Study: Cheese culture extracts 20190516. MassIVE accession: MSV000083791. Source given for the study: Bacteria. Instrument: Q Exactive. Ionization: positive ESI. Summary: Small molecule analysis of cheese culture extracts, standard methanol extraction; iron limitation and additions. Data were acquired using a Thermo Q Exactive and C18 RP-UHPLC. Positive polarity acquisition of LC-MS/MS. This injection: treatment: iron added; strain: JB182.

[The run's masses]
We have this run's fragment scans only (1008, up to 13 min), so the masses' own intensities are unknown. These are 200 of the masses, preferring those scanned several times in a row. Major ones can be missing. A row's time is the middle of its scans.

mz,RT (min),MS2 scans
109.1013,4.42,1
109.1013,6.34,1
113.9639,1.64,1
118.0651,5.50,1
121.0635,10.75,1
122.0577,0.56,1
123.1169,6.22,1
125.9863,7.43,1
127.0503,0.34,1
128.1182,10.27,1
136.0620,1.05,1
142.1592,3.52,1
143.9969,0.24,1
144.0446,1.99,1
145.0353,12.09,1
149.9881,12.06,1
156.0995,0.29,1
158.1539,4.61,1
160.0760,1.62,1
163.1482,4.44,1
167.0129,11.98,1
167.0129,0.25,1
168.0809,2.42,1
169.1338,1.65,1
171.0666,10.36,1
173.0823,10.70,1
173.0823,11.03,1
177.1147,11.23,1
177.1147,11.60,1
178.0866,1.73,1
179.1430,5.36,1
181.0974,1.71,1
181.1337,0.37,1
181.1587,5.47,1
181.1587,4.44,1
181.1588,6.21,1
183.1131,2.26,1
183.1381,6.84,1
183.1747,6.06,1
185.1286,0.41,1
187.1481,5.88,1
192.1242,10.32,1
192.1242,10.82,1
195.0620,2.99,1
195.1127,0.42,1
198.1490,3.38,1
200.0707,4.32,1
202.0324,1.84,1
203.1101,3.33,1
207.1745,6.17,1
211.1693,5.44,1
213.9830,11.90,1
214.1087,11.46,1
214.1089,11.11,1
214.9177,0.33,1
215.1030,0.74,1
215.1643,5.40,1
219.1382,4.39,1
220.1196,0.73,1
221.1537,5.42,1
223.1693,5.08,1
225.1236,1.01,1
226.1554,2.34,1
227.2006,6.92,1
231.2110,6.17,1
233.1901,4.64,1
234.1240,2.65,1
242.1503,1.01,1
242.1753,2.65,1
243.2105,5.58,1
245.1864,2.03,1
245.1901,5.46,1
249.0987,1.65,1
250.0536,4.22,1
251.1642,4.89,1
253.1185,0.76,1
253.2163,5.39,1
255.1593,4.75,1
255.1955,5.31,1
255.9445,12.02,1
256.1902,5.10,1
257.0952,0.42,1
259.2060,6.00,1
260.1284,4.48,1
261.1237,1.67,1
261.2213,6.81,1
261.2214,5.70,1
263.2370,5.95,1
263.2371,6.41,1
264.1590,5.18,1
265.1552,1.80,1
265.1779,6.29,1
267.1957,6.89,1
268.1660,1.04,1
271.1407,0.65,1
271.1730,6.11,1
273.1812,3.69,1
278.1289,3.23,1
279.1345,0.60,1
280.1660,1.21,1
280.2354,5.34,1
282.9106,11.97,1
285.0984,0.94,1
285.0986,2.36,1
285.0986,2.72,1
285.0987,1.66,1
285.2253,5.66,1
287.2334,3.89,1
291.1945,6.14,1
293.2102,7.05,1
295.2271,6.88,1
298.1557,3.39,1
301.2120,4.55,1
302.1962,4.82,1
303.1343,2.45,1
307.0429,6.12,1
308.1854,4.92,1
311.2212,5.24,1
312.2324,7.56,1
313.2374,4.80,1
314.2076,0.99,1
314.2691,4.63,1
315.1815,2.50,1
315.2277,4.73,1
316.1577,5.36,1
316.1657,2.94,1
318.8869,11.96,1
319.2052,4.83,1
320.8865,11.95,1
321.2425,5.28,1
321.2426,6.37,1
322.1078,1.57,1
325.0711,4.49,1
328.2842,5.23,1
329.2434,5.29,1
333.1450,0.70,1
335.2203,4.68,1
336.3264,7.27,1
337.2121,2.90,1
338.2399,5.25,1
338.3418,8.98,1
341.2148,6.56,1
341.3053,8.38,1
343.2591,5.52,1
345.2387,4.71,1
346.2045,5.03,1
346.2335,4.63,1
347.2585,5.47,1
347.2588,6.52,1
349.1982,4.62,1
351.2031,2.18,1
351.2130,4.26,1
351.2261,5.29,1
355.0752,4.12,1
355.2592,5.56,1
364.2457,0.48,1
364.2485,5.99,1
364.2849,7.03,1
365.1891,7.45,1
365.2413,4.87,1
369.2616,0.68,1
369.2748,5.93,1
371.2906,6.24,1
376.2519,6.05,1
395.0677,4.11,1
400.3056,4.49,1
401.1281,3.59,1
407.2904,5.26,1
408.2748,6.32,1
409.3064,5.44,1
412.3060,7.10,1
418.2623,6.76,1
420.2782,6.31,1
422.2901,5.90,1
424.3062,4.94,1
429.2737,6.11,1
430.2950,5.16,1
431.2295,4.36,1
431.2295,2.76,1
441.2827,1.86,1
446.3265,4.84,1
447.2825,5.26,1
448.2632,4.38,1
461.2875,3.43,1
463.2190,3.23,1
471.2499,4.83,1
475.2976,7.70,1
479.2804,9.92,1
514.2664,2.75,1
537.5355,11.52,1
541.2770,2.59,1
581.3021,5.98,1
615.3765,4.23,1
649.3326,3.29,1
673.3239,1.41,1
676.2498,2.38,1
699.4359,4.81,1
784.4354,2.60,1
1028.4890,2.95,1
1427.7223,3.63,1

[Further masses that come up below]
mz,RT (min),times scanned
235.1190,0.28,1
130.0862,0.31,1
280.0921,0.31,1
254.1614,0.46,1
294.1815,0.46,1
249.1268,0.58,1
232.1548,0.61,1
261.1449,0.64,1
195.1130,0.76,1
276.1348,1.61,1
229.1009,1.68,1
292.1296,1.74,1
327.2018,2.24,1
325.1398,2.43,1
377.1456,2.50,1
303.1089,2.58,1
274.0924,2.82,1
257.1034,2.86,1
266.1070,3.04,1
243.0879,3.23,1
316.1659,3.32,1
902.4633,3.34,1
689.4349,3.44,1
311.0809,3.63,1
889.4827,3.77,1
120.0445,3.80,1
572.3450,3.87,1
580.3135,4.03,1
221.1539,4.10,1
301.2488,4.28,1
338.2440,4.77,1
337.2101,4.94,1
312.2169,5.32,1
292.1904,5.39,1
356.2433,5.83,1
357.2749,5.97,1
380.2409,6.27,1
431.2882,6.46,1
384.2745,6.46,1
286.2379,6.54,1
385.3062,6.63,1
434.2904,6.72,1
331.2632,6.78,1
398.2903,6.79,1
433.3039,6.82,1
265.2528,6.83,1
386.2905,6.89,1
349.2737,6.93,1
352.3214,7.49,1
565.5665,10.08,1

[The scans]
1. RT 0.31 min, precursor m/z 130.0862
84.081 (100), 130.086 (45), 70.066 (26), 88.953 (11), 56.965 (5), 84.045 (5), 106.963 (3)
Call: Tentatively Pipecolic acid, O=C(O)C1CCCCN1 (C6H11NO2, [M+H]+). Estimated probability 0.60.
Chance of each structure for C6H11NO2 [M+H]+: Pipecolic acid, O=C(O)C1CCCCN1: 0.60; none of these: 0.40
Fragment ions: m/z 130.086 C6H12NO2+ precursor; m/z 84.081 C5H10N+ (CH2O2 lost); m/z 84.045 C4H6NO+ (C2H6O lost); m/z 70.066 C4H8N+ (C2H4O2 lost)

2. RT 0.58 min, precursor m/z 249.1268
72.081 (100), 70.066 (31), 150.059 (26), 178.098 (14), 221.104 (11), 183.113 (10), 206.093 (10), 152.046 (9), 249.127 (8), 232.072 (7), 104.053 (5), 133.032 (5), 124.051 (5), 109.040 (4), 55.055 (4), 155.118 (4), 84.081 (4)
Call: C10H20N2O3S, [M+H]+: O=C(O)C(CCSC)NC(=O)C(N)C(C)C or an isomer (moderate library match). Belongs to Organic acids and derivatives / Carboxylic acids and derivatives.
Fragment ions: m/z 249.127 C10H21N2O3S+ precursor; m/z 155.118 C8H15N2O+ (C2H6O2S lost); m/z 150.059 C5H12NO2S+ (C5H9NO lost); m/z 133.032 C5H9O2S+; m/z 104.053 C4H10NS+; m/z 84.081 C5H10N+; m/z 72.081 C4H10N+; m/z 70.066 C4H8N+; m/z 55.055 C4H7+

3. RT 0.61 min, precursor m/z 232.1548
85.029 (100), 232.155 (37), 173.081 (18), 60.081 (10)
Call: CAR 4:0, C11H22NO4, [M]+ (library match). Class: acylcarnitine.
Fragment ions: m/z 232.155 C11H22NO4+ precursor; m/z 173.081 C8H13O4+ (C3H9N lost); m/z 85.029 C4H5O2+; m/z 60.081 C3H10N+

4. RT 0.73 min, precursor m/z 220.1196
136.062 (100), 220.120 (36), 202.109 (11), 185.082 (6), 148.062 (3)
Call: C10H13N5O, seen as [M+H]+; assigned to Zeatin, CC(=CCNc1nc[nH]c2ncnc1-2)CO. Estimated probability 0.93. Class: Imidazopyrimidines.
Chance of each structure for C10H13N5O [M+H]+: Zeatin, CC(=CCNc1nc[nH]c2ncnc1-2)CO: 0.93; none of these: 0.07
Fragment ions: m/z 220.120 C10H14N5O+ precursor; m/z 202.109 C10H12N5+ (H2O lost); m/z 185.082 C10H9N4+ (H2O + NH3 lost); m/z 136.062 C5H6N5+ protonated adenine

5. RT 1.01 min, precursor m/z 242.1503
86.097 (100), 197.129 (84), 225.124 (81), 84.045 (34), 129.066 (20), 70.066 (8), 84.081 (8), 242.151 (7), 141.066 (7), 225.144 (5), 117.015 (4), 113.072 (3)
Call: Tentatively CC(C)CC1NC(=O)C(CCC(N)=O)NC1=O or a related isomer (C11H19N3O3, [M+H]+). Estimated probability 0.64. Class: Carboxylic acids and derivatives.
Fragment ions: m/z 242.151 C11H20N3O3+ precursor; m/z 225.124 C11H17N2O3+ (NH3 lost); m/z 197.129 C10H17N2O2+ (CH3NO lost); m/z 141.066 C6H9N2O2+; m/z 129.066 C5H9N2O2+; m/z 86.097 C5H12N+; m/z 84.081 C5H10N+; m/z 84.045 C4H6NO+; m/z 70.066 C4H8N+

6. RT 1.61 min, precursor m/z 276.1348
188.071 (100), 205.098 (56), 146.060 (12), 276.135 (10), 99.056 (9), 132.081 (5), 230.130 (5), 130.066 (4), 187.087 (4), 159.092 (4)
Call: [M+H]+ of C14H17N3O3; probably Alanyl-tryptophan, CC(N)C(=O)NC(Cc1c[nH]c2ccccc12)C(=O)O or a near isomer. Estimated probability 0.74.
Fragment ions: m/z 276.135 C14H18N3O3+ precursor; m/z 230.130 C13H16N3O+ (CH2O2 lost); m/z 205.098 C11H13N2O2+ (C3H5NO lost); m/z 188.071 C11H10NO2+ (C3H8N2O lost); m/z 187.087 C11H11N2O+ (C3H7NO2 lost); m/z 146.060 C9H8NO+; m/z 132.081 C9H10N+; m/z 130.066 C9H8N+; m/z 99.056 C4H7N2O+

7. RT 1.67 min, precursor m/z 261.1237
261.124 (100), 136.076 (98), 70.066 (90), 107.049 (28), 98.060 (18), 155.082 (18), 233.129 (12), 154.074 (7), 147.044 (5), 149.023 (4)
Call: Level 2: cyclo(tyrosyl-prolyl) | C14H16N2O3 | [M+H]+ | O=C1C(Cc2ccc(O)cc2)N=C(O)C2CCCN12. Compound class: Organic acids and derivatives / Carboxylic acids and derivatives.
Fragment ions: m/z 261.124 C14H17N2O3+ precursor; m/z 233.129 C13H17N2O2+ (CO lost); m/z 155.082 C7H11N2O2+; m/z 147.044 C9H7O2+; m/z 136.076 C8H10NO+ tyrosine immonium; m/z 107.049 C7H7O+ hydroxybenzyl; m/z 98.060 C5H8NO+; m/z 70.066 C4H8N+ pyrrolinium (proline/pyrrolidine immonium)

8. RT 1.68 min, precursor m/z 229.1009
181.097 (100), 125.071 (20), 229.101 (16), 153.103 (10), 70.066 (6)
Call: Tentatively cyclo(methionylpropyl), CSCCC1NC(=O)C2CCCN2C1=O or a related isomer (C10H16N2O2S, [M+H]+). Estimated probability 0.60.
Fragment ions: m/z 229.101 C10H17N2O2S+ precursor; m/z 181.097 C9H13N2O2+ (CH4S lost); m/z 153.103 C8H13N2O+ (C2H4OS lost); m/z 125.071 C6H9N2O+; m/z 70.066 C4H8N+

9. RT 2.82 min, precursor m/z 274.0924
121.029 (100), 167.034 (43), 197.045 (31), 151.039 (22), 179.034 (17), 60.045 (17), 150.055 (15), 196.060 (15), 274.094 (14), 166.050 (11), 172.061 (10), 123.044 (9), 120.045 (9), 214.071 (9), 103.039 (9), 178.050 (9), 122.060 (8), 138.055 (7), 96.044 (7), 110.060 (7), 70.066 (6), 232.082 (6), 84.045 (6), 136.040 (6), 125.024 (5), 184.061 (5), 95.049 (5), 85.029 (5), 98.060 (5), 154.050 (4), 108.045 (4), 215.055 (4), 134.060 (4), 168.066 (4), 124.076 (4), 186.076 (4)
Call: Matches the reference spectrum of N-acetylneuraminate. Formula C11H19NO9, ion [M+H-2H2O]+, structure CC(=O)NC1C(O)CC(O)(C(=O)O)OC1C(O)C(O)CO. (Organic oxygen compounds > Organooxygen compounds).
Fragment ions: m/z 274.094 C11H16NO7+ precursor; m/z 232.082 C9H14NO6+ (C2H2O lost); m/z 215.055 C9H11O6+ (C2H5NO lost); m/z 214.071 C9H12NO5+ (C2H4O2 lost); m/z 197.045 C9H9O5+ (C2H7NO2 lost); m/z 196.060 C9H10NO4+ (C2H6O3 lost); m/z 184.061 C8H10NO4+ (C3H6O3 lost); m/z 179.034 C9H7O4+; m/z 178.050 C9H8NO3+; m/z 172.061 C7H10NO4+; m/z 168.066 C8H10NO3+; m/z 167.034 C8H7O4+; m/z 166.050 C8H8NO3+; m/z 154.050 C7H8NO3+; m/z 151.039 C8H7O3+; m/z 150.055 C8H8NO2+; m/z 138.055 C7H8NO2+; m/z 136.040 C7H6NO2+; m/z 125.024 C6H5O3+; m/z 124.076 C7H10NO+; m/z 123.044 C7H7O2+; m/z 122.060 C7H8NO+; m/z 121.029 C7H5O2+; m/z 120.045 C7H6NO+; m/z 110.060 C6H8NO+; m/z 108.045 C6H6NO+; m/z 103.039 C4H7O3+; m/z 96.044 C5H6NO+; m/z 95.049 C6H7O+; m/z 85.029 C4H5O2+; m/z 84.045 C4H6NO+; m/z 60.045 C2H6NO+

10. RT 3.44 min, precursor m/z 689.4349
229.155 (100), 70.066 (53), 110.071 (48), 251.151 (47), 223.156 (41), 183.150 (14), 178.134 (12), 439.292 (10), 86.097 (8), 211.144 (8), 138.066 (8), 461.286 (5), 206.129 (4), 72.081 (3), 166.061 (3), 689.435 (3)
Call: Tentatively CC(C)CC(NC(=O)C1CCCN1C(=O)C(CC(C)C)NC(=O)C1CCCN1C(=O)C(CC(C)C)NC(=O)C(N)Cc1cnc[nH]1)C(=O)O or a related isomer (C34H56N8O7, [M+H]+). Estimated probability 0.51.
Chance of each structure for C34H56N8O7 [M+H]+: CC(C)CC(NC(=O)C1CCCN1C(=O)C(CC(C)C)NC(=O)C1CCCN1C(=O)C(CC(C)C)NC(=O)C(N)Cc1cnc[nH]1)C(=O)O: 0.31; CC(C)CC(N)C(=O)NC(Cc1cnc[nH]1)C(=O)NC(CC(C)C)C(=O)N1CCCC1C(=O)NC(CC(C)C)C(=O)N1CCCC1C(=O)O: 0.04; none of these: 0.65
Fragment ions: m/z 689.435 C34H57N8O7+ precursor; m/z 461.286 C23H37N6O4+; m/z 251.151 C12H19N4O2+; m/z 229.155 C11H21N2O3+; m/z 223.156 C11H19N4O+; m/z 211.144 C11H19N2O2+; m/z 183.150 C10H19N2O+; m/z 178.134 C10H16N3+; m/z 138.066 C6H8N3O+; m/z 110.071 C5H8N3+; m/z 86.097 C5H12N+; m/z 70.066 C4H8N+

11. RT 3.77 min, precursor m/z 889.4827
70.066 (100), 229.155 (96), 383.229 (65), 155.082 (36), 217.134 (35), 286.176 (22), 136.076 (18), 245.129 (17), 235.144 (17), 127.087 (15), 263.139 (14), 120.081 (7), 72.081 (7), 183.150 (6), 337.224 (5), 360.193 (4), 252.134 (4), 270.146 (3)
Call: Tentatively CCC(C)C(NC(=O)C1CCCN1C(=O)CNC(=O)C1CCCN1C(=O)C(Cc1ccccc1)NC(=O)C1CCCN1C(=O)C(Cc1ccc(O)cc1)NC(=O)C(N)C(C)C)C(=O)O or a related isomer (C46H64N8O10, [M+H]+). Estimated probability 0.52.
Chance of each structure for C46H64N8O10 [M+H]+: CCC(C)C(NC(=O)C1CCCN1C(=O)CNC(=O)C1CCCN1C(=O)C(Cc1ccccc1)NC(=O)C1CCCN1C(=O)C(Cc1ccc(O)cc1)NC(=O)C(N)C(C)C)C(=O)O: 0.23; CCC(C)C(NC(=O)C1CCCN1C(=O)CNC(=O)C1CCCN1C(=O)C(Cc1ccccc1)NC(=O)C1CCCN1C(=O)C(NC(=O)C(N)Cc1ccc(O)cc1)C(C)C)C(=O)O (in silico): 0.03; none of these: 0.74
Fragment ions: m/z 337.224 C17H29N4O3+; m/z 286.176 C13H24N3O4+; m/z 263.139 C14H19N2O3+; m/z 245.129 C14H17N2O2+; m/z 235.144 C13H19N2O2+; m/z 229.155 C11H21N2O3+; m/z 217.134 C13H17N2O+; m/z 183.150 C10H19N2O+; m/z 155.082 C7H11N2O2+; m/z 136.076 C8H10NO+; m/z 127.087 C6H11N2O+; m/z 120.081 C8H10N+; m/z 72.081 C4H10N+; m/z 70.066 C4H8N+

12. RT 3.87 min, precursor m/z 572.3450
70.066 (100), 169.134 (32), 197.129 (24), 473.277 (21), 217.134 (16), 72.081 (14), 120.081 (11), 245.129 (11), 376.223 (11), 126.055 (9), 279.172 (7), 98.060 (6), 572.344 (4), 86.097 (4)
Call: Tentatively CC(C)CC(NC(=O)C(Cc1ccccc1)NC(=O)C1CCCN1C(=O)C1CCCN1C(=O)C(N)C(C)C)C(=O)O or a related isomer (C30H45N5O6, [M+H]+). Estimated probability 0.61. Class: Polypeptides.
Fragment ions: m/z 572.344 C30H46N5O6+ precursor; m/z 473.277 C25H37N4O5+ (C5H9NO lost); m/z 376.223 C20H30N3O4+; m/z 245.129 C14H17N2O2+; m/z 217.134 C13H17N2O+; m/z 197.129 C10H17N2O2+; m/z 169.134 C9H17N2O+; m/z 126.055 C6H8NO2+; m/z 120.081 C8H10N+; m/z 98.060 C5H8NO+; m/z 72.081 C4H10N+; m/z 70.066 C4H8N+

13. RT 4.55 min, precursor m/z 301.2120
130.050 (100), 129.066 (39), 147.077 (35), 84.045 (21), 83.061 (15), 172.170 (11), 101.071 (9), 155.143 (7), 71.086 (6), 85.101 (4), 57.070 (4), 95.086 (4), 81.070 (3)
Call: [M+H]+ of Gln-C10:0 (C15H28N2O4); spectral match. CCCCCCCCCC(=O)NC(CCC(N)=O)C(=O)O.
Fragment ions: m/z 172.170 C10H22NO+; m/z 155.143 C10H19O+; m/z 147.077 C5H11N2O3+; m/z 130.050 C5H8NO3+; m/z 129.066 C5H9N2O2+; m/z 101.071 C4H9N2O+; m/z 95.086 C7H11+; m/z 85.101 C6H13+; m/z 84.045 C4H6NO+; m/z 83.061 C4H7N2+; m/z 81.070 C6H9+; m/z 71.086 C5H11+; m/z 57.070 C4H9+

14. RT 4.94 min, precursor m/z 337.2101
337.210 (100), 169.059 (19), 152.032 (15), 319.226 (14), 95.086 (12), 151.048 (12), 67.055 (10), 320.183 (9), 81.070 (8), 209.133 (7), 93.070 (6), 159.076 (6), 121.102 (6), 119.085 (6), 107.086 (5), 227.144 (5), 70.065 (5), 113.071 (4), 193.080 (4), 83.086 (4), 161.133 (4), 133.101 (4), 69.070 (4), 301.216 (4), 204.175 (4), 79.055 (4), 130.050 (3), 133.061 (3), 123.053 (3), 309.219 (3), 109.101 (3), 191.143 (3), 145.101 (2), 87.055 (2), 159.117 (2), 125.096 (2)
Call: Tentatively 5-amino-5-oxo-2-(undecanoylamino)pentanoic acid, CCCCCCCCCCC(=O)NC(CCC(N)=O)C(=O)O or a related isomer (C16H30N2O4, [M+Na]+). Estimated probability 0.64. Class: Carboxylic acids and derivatives. This ion alone may not settle the call.
Fragment ions: m/z 337.210 C16H30N2NaO4+ precursor; m/z 320.183 C16H27NNaO4+ (NH3 lost); m/z 204.175 C14H22N+; m/z 191.143 C13H19O+; m/z 169.059 C5H10N2NaO3+; m/z 161.133 C12H17+; m/z 159.117 C12H15+; m/z 159.076 C6H11N2O3+; m/z 152.032 C5H7NNaO3+; m/z 151.048 C5H8N2NaO2+; m/z 145.101 C11H13+; m/z 133.101 C10H13+; m/z 133.061 C4H9N2O3+; m/z 130.050 C5H8NO3+; m/z 125.096 C8H13O+; m/z 123.053 C4H8N2NaO+; m/z 121.102 C9H13+; m/z 119.085 C9H11+; m/z 113.071 C5H9N2O+; m/z 109.101 C8H13+; m/z 107.086 C8H11+; m/z 95.086 C7H11+; m/z 93.070 C7H9+; m/z 87.055 C3H7N2O+; m/z 83.086 C6H11+; m/z 81.070 C6H9+; m/z 79.055 C6H7+; m/z 70.065 C4H8N+; m/z 69.070 C5H9+; m/z 67.055 C5H7+

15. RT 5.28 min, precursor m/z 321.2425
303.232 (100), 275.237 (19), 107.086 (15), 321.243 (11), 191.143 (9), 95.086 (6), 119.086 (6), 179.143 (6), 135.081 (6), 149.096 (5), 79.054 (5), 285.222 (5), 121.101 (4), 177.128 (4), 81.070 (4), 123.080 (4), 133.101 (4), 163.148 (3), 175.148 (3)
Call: Tentatively 12,15-Epoxy-13,14-dimethyloctadeca-12,14,16-trienoic acid, CC=Cc1oc(CCCCCCCCCCC(=O)O)c(C)c1C or a related isomer (C20H32O3, [M+H]+). Estimated probability 0.56.
Fragment ions: m/z 321.243 C20H33O3+ precursor; m/z 303.232 C20H31O2+ (H2O lost); m/z 285.222 C20H29O+ (2 H2O lost); m/z 275.237 C19H31O+ (CH2O2 lost); m/z 191.143 C13H19O+; m/z 179.143 C12H19O+; m/z 177.128 C12H17O+; m/z 149.096 C10H13O+; m/z 135.081 C9H11O+; m/z 121.101 C9H13+; m/z 119.086 C9H11+; m/z 107.086 C8H11+; m/z 95.086 C7H11+; m/z 81.070 C6H9+; m/z 79.054 C6H7+

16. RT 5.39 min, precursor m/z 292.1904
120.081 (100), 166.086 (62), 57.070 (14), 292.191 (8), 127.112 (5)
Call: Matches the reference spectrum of Phe-C8:0. Formula C17H25NO3, ion [M+H]+, structure CCCCCCCC(=O)NC(Cc1ccccc1)C(=O)O.
Fragment ions: m/z 292.191 C17H26NO3+ precursor; m/z 166.086 C9H12NO2+; m/z 127.112 C8H15O+; m/z 120.081 C8H10N+ phenylalanine immonium; m/z 57.070 C4H9+

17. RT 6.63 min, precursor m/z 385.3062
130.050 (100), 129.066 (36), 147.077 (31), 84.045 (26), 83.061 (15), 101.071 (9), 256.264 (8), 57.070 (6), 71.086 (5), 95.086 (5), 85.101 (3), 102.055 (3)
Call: Level 2: Gln-C16:0 | C21H40N2O4 | [M+H]+ | CCCCCCCCCCCCCCCC(=O)NC(CCC(N)=O)C(=O)O Chain isomers are possible.
Fragment ions: m/z 256.264 C16H34NO+; m/z 147.077 C5H11N2O3+; m/z 130.050 C5H8NO3+; m/z 129.066 C5H9N2O2+; m/z 102.055 C4H8NO2+; m/z 101.071 C4H9N2O+; m/z 95.086 C7H11+; m/z 85.101 C6H13+; m/z 84.045 C4H6NO+; m/z 83.061 C4H7N2+

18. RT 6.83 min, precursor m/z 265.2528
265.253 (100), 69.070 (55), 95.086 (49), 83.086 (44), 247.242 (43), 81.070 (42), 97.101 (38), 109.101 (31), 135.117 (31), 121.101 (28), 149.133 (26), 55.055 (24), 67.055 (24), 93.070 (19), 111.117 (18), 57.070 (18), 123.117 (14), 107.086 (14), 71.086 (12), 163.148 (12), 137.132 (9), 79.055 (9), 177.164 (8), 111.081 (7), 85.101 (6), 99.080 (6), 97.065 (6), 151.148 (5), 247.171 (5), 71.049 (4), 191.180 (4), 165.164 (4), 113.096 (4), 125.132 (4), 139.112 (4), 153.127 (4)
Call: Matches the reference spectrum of FA 18:1: C18H34O2, ion [M+H-H2O]+. Double-bond position and branching are not determined.
Fragment ions: m/z 265.253 C18H33O+ precursor; m/z 247.242 C18H31+ (H2O lost); m/z 191.180 C14H23+ (C4H10O lost); m/z 177.164 C13H21+ (C5H12O lost); m/z 165.164 C12H21+; m/z 163.148 C12H19+; m/z 153.127 C10H17O+; m/z 151.148 C11H19+; m/z 149.133 C11H17+; m/z 139.112 C9H15O+; m/z 137.132 C10H17+; m/z 135.117 C10H15+; m/z 125.132 C9H17+; m/z 123.117 C9H15+; m/z 121.101 C9H13+; m/z 111.117 C8H15+; m/z 111.081 C7H11O+; m/z 109.101 C8H13+; m/z 107.086 C8H11+; m/z 99.080 C6H11O+; m/z 97.101 C7H13+; m/z 97.065 C6H9O+; m/z 95.086 C7H11+; m/z 93.070 C7H9+; m/z 85.101 C6H13+; m/z 83.086 C6H11+; m/z 81.070 C6H9+; m/z 79.055 C6H7+; m/z 71.086 C5H11+; m/z 71.049 C4H7O+; m/z 69.070 C5H9+; m/z 67.055 C5H7+; m/z 57.070 C4H9+; m/z 55.055 C4H7+

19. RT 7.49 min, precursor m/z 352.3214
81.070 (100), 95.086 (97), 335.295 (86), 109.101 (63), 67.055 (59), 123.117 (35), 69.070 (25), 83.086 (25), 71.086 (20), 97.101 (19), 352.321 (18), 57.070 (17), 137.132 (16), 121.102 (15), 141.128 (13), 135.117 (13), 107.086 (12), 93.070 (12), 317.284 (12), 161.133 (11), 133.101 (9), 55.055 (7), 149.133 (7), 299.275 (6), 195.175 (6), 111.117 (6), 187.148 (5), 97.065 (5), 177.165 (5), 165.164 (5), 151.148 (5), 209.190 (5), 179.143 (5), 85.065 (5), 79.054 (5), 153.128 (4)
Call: Tentatively the lipid FA 22:3 (C22H38O2, [M+NH4]+). Estimated probability 0.51.
Fragment ions: m/z 352.321 C22H42NO2+ precursor; m/z 335.295 C22H39O2+ (NH3 lost); m/z 317.284 C22H37O+ (H2O + NH3 lost); m/z 299.275 C22H35+ (2 H2O + NH3 lost); m/z 209.190 C14H25O+; m/z 195.175 C13H23O+; m/z 187.148 C14H19+; m/z 179.143 C12H19O+; m/z 177.165 C13H21+; m/z 165.164 C12H21+; m/z 161.133 C12H17+; m/z 153.128 C10H17O+; m/z 151.148 C11H19+; m/z 149.133 C11H17+; m/z 141.128 C9H17O+; m/z 137.132 C10H17+; m/z 135.117 C10H15+; m/z 133.101 C10H13+; m/z 123.117 C9H15+; m/z 121.102 C9H13+; m/z 111.117 C8H15+; m/z 109.101 C8H13+; m/z 107.086 C8H11+; m/z 97.101 C7H13+; m/z 97.065 C6H9O+; m/z 95.086 C7H11+; m/z 93.070 C7H9+; m/z 85.065 C5H9O+; m/z 83.086 C6H11+; m/z 81.070 C6H9+; m/z 79.054 C6H7+; m/z 71.086 C5H11+; m/z 69.070 C5H9+; m/z 67.055 C5H7+; m/z 57.070 C4H9+; m/z 55.055 C4H7+

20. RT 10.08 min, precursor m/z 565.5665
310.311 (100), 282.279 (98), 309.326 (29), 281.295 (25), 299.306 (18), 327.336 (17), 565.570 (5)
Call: [M+H]+ of C36H72N2O2; probably N-[2-(hexadecanoylamino)ethyl]octadecanamide, CCCCCCCCCCCCCCCCCC(=O)NCCNC(=O)CCCCCCCCCCCCCCC or a near isomer. Estimated probability 0.73. Class: Fatty Acyls.
Fragment ions: m/z 565.570 C36H73N2O2+ precursor; m/z 327.336 C20H43N2O+; m/z 310.311 C20H40NO+; m/z 309.326 C20H41N2+; m/z 299.306 C18H39N2O+; m/z 282.279 C18H36NO+; m/z 281.295 C18H37N2+

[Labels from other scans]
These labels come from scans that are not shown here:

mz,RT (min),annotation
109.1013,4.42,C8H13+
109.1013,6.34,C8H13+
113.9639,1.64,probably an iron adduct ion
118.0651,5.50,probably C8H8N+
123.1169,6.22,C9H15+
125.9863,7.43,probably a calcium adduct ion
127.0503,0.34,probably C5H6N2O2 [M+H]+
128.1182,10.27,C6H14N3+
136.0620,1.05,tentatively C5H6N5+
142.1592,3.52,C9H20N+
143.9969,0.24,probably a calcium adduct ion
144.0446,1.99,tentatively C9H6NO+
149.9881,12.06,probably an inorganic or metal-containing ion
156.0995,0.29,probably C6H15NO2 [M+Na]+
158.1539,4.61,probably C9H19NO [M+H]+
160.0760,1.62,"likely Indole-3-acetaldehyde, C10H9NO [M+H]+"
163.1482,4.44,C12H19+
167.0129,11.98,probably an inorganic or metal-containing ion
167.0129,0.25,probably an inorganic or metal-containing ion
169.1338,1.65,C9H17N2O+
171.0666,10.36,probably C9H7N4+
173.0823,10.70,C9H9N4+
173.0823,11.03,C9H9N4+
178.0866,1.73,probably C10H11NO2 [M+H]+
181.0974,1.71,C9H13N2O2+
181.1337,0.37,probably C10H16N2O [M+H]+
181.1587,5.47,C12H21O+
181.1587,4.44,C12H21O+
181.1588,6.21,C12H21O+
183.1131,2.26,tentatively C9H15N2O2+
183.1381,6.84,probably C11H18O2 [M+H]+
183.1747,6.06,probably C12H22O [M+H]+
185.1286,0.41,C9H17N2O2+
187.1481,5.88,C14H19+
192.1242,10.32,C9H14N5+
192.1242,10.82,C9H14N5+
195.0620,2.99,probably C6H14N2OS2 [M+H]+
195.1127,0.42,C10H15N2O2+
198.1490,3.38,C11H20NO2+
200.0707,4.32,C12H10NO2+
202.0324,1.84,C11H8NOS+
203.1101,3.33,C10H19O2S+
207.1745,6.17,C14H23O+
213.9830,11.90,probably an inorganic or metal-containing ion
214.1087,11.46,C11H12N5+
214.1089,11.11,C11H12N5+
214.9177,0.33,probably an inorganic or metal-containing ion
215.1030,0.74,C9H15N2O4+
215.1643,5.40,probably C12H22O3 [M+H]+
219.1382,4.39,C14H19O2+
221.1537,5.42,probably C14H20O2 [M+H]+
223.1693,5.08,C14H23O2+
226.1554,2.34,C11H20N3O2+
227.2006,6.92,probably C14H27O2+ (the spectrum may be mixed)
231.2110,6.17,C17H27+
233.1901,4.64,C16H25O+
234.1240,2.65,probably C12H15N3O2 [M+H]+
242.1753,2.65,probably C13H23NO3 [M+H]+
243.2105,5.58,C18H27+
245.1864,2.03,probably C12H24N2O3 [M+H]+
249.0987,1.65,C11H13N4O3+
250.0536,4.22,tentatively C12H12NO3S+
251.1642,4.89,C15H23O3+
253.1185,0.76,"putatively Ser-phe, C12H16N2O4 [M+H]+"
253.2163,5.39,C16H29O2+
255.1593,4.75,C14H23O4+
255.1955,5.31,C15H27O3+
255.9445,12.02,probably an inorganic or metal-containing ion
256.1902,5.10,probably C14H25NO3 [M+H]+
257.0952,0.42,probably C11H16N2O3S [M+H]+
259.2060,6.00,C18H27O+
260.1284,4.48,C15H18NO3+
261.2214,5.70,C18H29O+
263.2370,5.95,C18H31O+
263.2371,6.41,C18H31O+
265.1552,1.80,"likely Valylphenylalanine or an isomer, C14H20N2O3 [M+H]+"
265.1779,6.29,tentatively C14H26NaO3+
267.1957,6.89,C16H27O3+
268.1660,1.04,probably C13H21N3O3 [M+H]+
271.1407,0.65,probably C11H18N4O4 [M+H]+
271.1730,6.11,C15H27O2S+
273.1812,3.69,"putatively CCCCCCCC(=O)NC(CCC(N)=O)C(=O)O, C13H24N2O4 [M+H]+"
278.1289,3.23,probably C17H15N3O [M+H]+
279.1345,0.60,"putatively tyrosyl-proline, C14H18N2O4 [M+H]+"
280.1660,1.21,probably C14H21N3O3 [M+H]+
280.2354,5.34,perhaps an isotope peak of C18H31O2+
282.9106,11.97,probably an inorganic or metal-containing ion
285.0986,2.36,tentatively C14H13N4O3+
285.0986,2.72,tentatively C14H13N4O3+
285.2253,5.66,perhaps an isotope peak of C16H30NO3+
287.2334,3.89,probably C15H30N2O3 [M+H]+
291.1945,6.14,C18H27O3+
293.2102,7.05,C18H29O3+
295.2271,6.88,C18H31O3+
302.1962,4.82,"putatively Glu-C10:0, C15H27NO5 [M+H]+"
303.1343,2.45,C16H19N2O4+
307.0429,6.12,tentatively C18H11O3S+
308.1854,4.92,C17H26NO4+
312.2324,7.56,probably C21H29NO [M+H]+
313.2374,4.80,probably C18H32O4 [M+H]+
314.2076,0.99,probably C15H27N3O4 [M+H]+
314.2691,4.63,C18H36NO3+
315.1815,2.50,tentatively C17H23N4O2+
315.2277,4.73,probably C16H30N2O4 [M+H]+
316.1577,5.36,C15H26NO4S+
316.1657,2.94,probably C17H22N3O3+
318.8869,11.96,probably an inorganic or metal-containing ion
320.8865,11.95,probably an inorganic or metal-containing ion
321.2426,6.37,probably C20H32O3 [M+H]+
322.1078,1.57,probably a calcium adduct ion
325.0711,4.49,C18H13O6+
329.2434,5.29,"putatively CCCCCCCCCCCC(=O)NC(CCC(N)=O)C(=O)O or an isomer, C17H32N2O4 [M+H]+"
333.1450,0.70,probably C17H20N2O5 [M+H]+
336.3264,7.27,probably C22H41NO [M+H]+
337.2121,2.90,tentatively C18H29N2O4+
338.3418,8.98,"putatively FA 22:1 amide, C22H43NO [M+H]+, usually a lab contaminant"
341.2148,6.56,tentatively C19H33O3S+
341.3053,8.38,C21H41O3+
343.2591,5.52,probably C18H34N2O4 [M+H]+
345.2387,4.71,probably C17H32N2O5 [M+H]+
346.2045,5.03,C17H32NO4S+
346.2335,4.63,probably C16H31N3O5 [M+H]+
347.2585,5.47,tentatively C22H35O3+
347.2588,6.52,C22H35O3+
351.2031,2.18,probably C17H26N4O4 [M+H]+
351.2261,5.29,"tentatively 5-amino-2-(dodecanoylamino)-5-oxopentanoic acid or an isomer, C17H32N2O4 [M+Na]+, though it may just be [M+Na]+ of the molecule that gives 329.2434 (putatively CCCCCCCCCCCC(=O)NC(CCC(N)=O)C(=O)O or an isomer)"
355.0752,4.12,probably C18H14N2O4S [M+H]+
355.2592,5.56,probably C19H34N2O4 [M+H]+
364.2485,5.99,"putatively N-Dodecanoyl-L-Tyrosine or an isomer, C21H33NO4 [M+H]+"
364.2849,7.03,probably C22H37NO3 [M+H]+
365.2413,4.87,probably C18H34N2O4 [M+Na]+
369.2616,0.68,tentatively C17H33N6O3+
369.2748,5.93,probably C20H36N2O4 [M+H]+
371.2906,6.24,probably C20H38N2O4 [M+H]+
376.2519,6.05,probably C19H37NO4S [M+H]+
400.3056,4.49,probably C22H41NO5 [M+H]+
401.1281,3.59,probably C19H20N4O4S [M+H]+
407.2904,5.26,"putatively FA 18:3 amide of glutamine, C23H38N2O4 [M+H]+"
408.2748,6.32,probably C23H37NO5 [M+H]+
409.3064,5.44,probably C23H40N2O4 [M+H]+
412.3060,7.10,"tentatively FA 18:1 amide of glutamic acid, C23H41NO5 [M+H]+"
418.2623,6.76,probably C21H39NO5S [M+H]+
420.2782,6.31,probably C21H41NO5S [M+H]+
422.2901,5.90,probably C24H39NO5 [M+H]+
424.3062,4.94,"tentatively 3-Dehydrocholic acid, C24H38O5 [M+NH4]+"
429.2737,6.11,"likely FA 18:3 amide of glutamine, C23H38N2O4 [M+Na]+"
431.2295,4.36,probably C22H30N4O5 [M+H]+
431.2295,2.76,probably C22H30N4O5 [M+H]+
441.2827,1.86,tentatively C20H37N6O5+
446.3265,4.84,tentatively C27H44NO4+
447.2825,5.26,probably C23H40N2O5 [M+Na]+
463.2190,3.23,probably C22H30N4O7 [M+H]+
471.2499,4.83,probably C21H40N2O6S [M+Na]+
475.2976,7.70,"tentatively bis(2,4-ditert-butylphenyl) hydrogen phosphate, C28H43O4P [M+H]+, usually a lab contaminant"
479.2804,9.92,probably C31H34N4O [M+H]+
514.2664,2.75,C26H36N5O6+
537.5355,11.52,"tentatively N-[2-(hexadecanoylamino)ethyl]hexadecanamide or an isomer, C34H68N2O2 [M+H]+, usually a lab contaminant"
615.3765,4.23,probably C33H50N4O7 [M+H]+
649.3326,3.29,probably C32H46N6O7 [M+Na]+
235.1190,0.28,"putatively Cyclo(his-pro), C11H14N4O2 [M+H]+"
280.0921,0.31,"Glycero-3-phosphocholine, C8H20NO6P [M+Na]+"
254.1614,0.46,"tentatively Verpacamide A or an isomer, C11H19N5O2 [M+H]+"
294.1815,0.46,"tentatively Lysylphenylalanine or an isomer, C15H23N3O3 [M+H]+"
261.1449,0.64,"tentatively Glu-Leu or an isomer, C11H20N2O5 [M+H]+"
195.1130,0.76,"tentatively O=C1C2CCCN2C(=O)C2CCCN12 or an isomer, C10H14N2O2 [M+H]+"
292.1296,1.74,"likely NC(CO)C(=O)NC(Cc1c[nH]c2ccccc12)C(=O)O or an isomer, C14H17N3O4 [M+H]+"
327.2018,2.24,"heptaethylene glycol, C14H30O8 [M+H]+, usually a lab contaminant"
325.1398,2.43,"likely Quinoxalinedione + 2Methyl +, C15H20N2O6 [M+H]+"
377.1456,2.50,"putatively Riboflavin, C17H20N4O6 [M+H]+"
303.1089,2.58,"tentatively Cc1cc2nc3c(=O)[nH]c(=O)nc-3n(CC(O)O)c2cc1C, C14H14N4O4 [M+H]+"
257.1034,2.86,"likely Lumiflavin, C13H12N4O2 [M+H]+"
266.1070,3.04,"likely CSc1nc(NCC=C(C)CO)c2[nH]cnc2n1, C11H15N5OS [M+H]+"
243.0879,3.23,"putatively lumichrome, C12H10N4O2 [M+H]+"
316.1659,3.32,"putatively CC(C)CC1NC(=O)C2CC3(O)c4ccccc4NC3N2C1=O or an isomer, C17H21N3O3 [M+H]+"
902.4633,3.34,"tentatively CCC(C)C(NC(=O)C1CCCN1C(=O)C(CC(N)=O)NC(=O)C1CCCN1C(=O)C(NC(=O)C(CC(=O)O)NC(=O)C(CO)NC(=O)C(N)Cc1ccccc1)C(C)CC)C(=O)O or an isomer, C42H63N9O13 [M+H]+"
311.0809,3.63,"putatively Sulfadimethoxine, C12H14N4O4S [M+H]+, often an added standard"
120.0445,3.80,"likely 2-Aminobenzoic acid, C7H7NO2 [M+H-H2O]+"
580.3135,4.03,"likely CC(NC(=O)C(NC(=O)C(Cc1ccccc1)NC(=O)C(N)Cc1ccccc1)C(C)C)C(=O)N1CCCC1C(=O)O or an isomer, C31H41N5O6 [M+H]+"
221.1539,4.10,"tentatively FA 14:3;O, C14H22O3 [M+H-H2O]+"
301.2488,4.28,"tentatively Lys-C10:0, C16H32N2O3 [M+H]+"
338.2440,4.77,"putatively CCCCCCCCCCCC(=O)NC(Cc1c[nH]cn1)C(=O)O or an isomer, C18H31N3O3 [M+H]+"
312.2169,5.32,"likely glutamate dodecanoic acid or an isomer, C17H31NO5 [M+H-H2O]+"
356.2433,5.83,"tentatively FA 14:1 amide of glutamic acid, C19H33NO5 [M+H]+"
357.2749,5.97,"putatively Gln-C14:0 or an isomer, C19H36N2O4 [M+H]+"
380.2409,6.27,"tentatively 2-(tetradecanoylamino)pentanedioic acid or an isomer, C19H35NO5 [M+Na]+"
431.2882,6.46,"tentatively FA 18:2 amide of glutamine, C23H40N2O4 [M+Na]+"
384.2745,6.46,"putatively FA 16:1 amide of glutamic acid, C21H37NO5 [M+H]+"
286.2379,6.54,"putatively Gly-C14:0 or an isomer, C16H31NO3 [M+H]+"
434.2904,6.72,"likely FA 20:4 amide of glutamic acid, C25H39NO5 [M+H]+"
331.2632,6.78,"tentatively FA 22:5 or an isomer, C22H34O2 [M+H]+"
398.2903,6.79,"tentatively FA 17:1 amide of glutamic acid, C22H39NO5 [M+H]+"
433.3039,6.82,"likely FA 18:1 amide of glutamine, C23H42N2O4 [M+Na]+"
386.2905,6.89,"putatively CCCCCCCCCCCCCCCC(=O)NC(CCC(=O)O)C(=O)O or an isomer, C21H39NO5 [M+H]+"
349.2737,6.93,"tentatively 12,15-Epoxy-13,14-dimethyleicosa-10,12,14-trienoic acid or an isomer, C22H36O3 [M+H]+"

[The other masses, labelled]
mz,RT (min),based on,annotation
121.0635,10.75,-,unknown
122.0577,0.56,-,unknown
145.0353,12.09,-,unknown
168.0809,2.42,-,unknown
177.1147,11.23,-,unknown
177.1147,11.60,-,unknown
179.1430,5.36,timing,probably [M+H-2H2O]+ of the molecule that gives 215.1643 (C12H22O3)
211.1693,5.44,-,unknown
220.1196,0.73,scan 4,"Zeatin, C10H13N5O [M+H]+"
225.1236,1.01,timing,probably [M+H-NH3]+ of the molecule that gives 242.1503 (tentatively CC(C)CC1NC(=O)C(CCC(N)=O)NC1=O or an isomer)
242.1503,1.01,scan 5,"tentatively CC(C)CC1NC(=O)C(CCC(N)=O)NC1=O or an isomer, C11H19N3O3 [M+H]+"
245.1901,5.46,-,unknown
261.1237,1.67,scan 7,"putatively cyclo(tyrosyl-prolyl), C14H16N2O3 [M+H]+"
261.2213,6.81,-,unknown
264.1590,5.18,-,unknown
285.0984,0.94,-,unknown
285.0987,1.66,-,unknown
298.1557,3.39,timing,probably [M+H-H2O]+ of the molecule that gives 316.1659 (putatively CC(C)CC1NC(=O)C2CC3(O)c4ccccc4NC3N2C1=O or an isomer)
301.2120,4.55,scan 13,"putatively Gln-C10:0, C15H28N2O4 [M+H]+"
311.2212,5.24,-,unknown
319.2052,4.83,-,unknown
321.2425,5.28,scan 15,"tentatively 12,15-Epoxy-13,14-dimethyloctadeca-12,14,16-trienoic acid or an isomer, C20H32O3 [M+H]+"
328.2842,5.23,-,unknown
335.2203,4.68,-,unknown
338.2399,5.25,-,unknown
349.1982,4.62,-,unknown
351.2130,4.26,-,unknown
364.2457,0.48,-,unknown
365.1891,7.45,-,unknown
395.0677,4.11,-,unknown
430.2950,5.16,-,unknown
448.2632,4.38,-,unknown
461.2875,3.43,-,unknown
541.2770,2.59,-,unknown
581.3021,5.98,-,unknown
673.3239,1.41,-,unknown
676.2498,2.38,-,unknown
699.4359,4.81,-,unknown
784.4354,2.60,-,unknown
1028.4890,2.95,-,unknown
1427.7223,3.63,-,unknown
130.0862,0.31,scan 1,"tentatively Pipecolic acid, C6H11NO2 [M+H]+"
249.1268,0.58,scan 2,"tentatively CSCCC(NC(=O)C(N)C(C)C)C(=O)O or an isomer, C10H20N2O3S [M+H]+"
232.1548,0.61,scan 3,"putatively CAR 4:0, C11H22NO4 [M]+"
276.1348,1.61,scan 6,"likely Alanyl-tryptophan or an isomer, C14H17N3O3 [M+H]+"
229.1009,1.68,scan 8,"tentatively cyclo(methionylpropyl) or an isomer, C10H16N2O2S [M+H]+"
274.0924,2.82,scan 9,"putatively N-acetylneuraminate, C11H19NO9 [M+H-2H2O]+"
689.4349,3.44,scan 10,"tentatively CC(C)CC(NC(=O)C1CCCN1C(=O)C(CC(C)C)NC(=O)C1CCCN1C(=O)C(CC(C)C)NC(=O)C(N)Cc1cnc[nH]1)C(=O)O or an isomer, C34H56N8O7 [M+H]+"
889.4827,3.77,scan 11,"tentatively CCC(C)C(NC(=O)C1CCCN1C(=O)CNC(=O)C1CCCN1C(=O)C(Cc1ccccc1)NC(=O)C1CCCN1C(=O)C(Cc1ccc(O)cc1)NC(=O)C(N)C(C)C)C(=O)O or an isomer, C46H64N8O10 [M+H]+"
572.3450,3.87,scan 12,"tentatively CC(C)CC(NC(=O)C(Cc1ccccc1)NC(=O)C1CCCN1C(=O)C1CCCN1C(=O)C(N)C(C)C)C(=O)O or an isomer, C30H45N5O6 [M+H]+"
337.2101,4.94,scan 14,"tentatively 5-amino-5-oxo-2-(undecanoylamino)pentanoic acid or an isomer, C16H30N2O4 [M+Na]+"
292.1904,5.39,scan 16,"putatively Phe-C8:0, C17H25NO3 [M+H]+"
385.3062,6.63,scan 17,"putatively Gln-C16:0 or an isomer, C21H40N2O4 [M+H]+"
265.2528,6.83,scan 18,"putatively FA 18:1, C18H34O2 [M+H-H2O]+"
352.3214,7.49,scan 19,"tentatively FA 22:3, C22H38O2 [M+NH4]+"
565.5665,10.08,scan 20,"likely N-[2-(hexadecanoylamino)ethyl]octadecanamide or an isomer, C36H72N2O2 [M+H]+, usually a lab contaminant"

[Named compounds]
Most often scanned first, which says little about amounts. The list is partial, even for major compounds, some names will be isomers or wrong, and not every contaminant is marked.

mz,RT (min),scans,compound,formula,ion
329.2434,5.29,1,putatively CCCCCCCCCCCC(=O)NC(CCC(N)=O)C(=O)O or an isomer,C17H32N2O4,[M+H]+
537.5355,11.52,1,"tentatively N-[2-(hexadecanoylamino)ethyl]hexadecanamide or an isomer, usually a lab contaminant",C34H68N2O2,[M+H]+
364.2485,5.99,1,putatively N-Dodecanoyl-L-Tyrosine or an isomer,C21H33NO4,[M+H]+
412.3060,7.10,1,tentatively FA 18:1 amide of glutamic acid,C23H41NO5,[M+H]+
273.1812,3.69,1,putatively CCCCCCCC(=O)NC(CCC(N)=O)C(=O)O,C13H24N2O4,[M+H]+
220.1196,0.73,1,Zeatin,C10H13N5O,[M+H]+
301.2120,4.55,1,putatively Gln-C10:0,C15H28N2O4,[M+H]+
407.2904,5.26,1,putatively FA 18:3 amide of glutamine,C23H38N2O4,[M+H]+
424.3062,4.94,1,tentatively 3-Dehydrocholic acid,C24H38O5,[M+NH4]+
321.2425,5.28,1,"tentatively 12,15-Epoxy-13,14-dimethyloctadeca-12,14,16-trienoic acid or an isomer",C20H32O3,[M+H]+
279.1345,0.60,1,putatively tyrosyl-proline,C14H18N2O4,[M+H]+
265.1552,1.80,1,likely Valylphenylalanine or an isomer,C14H20N2O3,[M+H]+
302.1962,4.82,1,putatively Glu-C10:0,C15H27NO5,[M+H]+
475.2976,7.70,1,"tentatively bis(2,4-ditert-butylphenyl) hydrogen phosphate, usually a lab contaminant",C28H43O4P,[M+H]+
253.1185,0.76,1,putatively Ser-phe,C12H16N2O4,[M+H]+
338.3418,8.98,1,"putatively FA 22:1 amide, usually a lab contaminant",C22H43NO,[M+H]+
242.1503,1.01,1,tentatively CC(C)CC1NC(=O)C(CCC(N)=O)NC1=O or an isomer,C11H19N3O3,[M+H]+
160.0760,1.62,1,likely Indole-3-acetaldehyde,C10H9NO,[M+H]+
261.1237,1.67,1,putatively cyclo(tyrosyl-prolyl),C14H16N2O3,[M+H]+
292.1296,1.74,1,likely NC(CO)C(=O)NC(Cc1c[nH]c2ccccc12)C(=O)O or an isomer,C14H17N3O4,[M+H]+
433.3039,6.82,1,likely FA 18:1 amide of glutamine,C23H42N2O4,[M+Na]+
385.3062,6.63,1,putatively Gln-C16:0 or an isomer,C21H40N2O4,[M+H]+
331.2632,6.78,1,tentatively FA 22:5 or an isomer,C22H34O2,[M+H]+
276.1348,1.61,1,likely Alanyl-tryptophan or an isomer,C14H17N3O3,[M+H]+
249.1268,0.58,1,tentatively CSCCC(NC(=O)C(N)C(C)C)C(=O)O or an isomer,C10H20N2O3S,[M+H]+
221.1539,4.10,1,tentatively FA 14:3;O,C14H22O3,[M+H-H2O]+
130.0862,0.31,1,tentatively Pipecolic acid,C6H11NO2,[M+H]+
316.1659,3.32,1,putatively CC(C)CC1NC(=O)C2CC3(O)c4ccccc4NC3N2C1=O or an isomer,C17H21N3O3,[M+H]+
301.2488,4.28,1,tentatively Lys-C10:0,C16H32N2O3,[M+H]+
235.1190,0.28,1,putatively Cyclo(his-pro),C11H14N4O2,[M+H]+
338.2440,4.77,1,putatively CCCCCCCCCCCC(=O)NC(Cc1c[nH]cn1)C(=O)O or an isomer,C18H31N3O3,[M+H]+
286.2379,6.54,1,putatively Gly-C14:0 or an isomer,C16H31NO3,[M+H]+
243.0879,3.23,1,putatively lumichrome,C12H10N4O2,[M+H]+
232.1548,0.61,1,putatively CAR 4:0,C11H22NO4,[M]+
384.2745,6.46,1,putatively FA 16:1 amide of glutamic acid,C21H37NO5,[M+H]+
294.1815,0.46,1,tentatively Lysylphenylalanine or an isomer,C15H23N3O3,[M+H]+
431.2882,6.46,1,tentatively FA 18:2 amide of glutamine,C23H40N2O4,[M+Na]+
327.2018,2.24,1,"heptaethylene glycol, usually a lab contaminant",C14H30O8,[M+H]+
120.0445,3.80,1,likely 2-Aminobenzoic acid,C7H7NO2,[M+H-H2O]+
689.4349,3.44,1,tentatively CC(C)CC(NC(=O)C1CCCN1C(=O)C(CC(C)C)NC(=O)C1CCCN1C(=O)C(CC(C)C)NC(=O)C(N)Cc1cnc[nH]1)C(=O)O or an isomer,C34H56N8O7,[M+H]+
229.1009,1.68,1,tentatively cyclo(methionylpropyl) or an isomer,C10H16N2O2S,[M+H]+
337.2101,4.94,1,tentatively 5-amino-5-oxo-2-(undecanoylamino)pentanoic acid or an isomer,C16H30N2O4,[M+Na]+
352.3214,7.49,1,tentatively FA 22:3,C22H38O2,[M+NH4]+
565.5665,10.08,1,"likely N-[2-(hexadecanoylamino)ethyl]octadecanamide or an isomer, usually a lab contaminant",C36H72N2O2,[M+H]+
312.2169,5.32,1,likely glutamate dodecanoic acid or an isomer,C17H31NO5,[M+H-H2O]+
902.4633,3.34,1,tentatively CCC(C)C(NC(=O)C1CCCN1C(=O)C(CC(N)=O)NC(=O)C1CCCN1C(=O)C(NC(=O)C(CC(=O)O)NC(=O)C(CO)NC(=O)C(N)Cc1ccccc1)C(C)CC)C(=O)O or an isomer,C42H63N9O13,[M+H]+
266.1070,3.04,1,likely CSc1nc(NCC=C(C)CO)c2[nH]cnc2n1,C11H15N5OS,[M+H]+
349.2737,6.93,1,"tentatively 12,15-Epoxy-13,14-dimethyleicosa-10,12,14-trienoic acid or an isomer",C22H36O3,[M+H]+
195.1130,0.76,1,tentatively O=C1C2CCCN2C(=O)C2CCCN12 or an isomer,C10H14N2O2,[M+H]+
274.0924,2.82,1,putatively N-acetylneuraminate,C11H19NO9,[M+H-2H2O]+
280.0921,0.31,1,Glycero-3-phosphocholine,C8H20NO6P,[M+Na]+
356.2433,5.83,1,tentatively FA 14:1 amide of glutamic acid,C19H33NO5,[M+H]+
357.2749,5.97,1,putatively Gln-C14:0 or an isomer,C19H36N2O4,[M+H]+
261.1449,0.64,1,tentatively Glu-Leu or an isomer,C11H20N2O5,[M+H]+
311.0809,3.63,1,"putatively Sulfadimethoxine, often an added standard",C12H14N4O4S,[M+H]+
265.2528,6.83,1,putatively FA 18:1,C18H34O2,[M+H-H2O]+
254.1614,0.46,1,tentatively Verpacamide A or an isomer,C11H19N5O2,[M+H]+
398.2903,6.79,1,tentatively FA 17:1 amide of glutamic acid,C22H39NO5,[M+H]+
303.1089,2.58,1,tentatively Cc1cc2nc3c(=O)[nH]c(=O)nc-3n(CC(O)O)c2cc1C,C14H14N4O4,[M+H]+
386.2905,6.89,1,putatively CCCCCCCCCCCCCCCC(=O)NC(CCC(=O)O)C(=O)O or an isomer,C21H39NO5,[M+H]+
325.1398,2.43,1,likely Quinoxalinedione + 2Methyl +,C15H20N2O6,[M+H]+
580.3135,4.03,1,likely CC(NC(=O)C(NC(=O)C(Cc1ccccc1)NC(=O)C(N)Cc1ccccc1)C(C)C)C(=O)N1CCCC1C(=O)O or an isomer,C31H41N5O6,[M+H]+
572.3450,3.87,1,tentatively CC(C)CC(NC(=O)C(Cc1ccccc1)NC(=O)C1CCCN1C(=O)C1CCCN1C(=O)C(N)C(C)C)C(=O)O or an isomer,C30H45N5O6,[M+H]+
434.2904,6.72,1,likely FA 20:4 amide of glutamic acid,C25H39NO5,[M+H]+
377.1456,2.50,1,putatively Riboflavin,C17H20N4O6,[M+H]+
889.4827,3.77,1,tentatively CCC(C)C(NC(=O)C1CCCN1C(=O)CNC(=O)C1CCCN1C(=O)C(Cc1ccccc1)NC(=O)C1CCCN1C(=O)C(Cc1ccc(O)cc1)NC(=O)C(N)C(C)C)C(=O)O or an isomer,C46H64N8O10,[M+H]+
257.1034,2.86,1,likely Lumiflavin,C13H12N4O2,[M+H]+
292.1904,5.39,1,putatively Phe-C8:0,C17H25NO3,[M+H]+
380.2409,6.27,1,tentatively 2-(tetradecanoylamino)pentanedioic acid or an isomer,C19H35NO5,[M+Na]+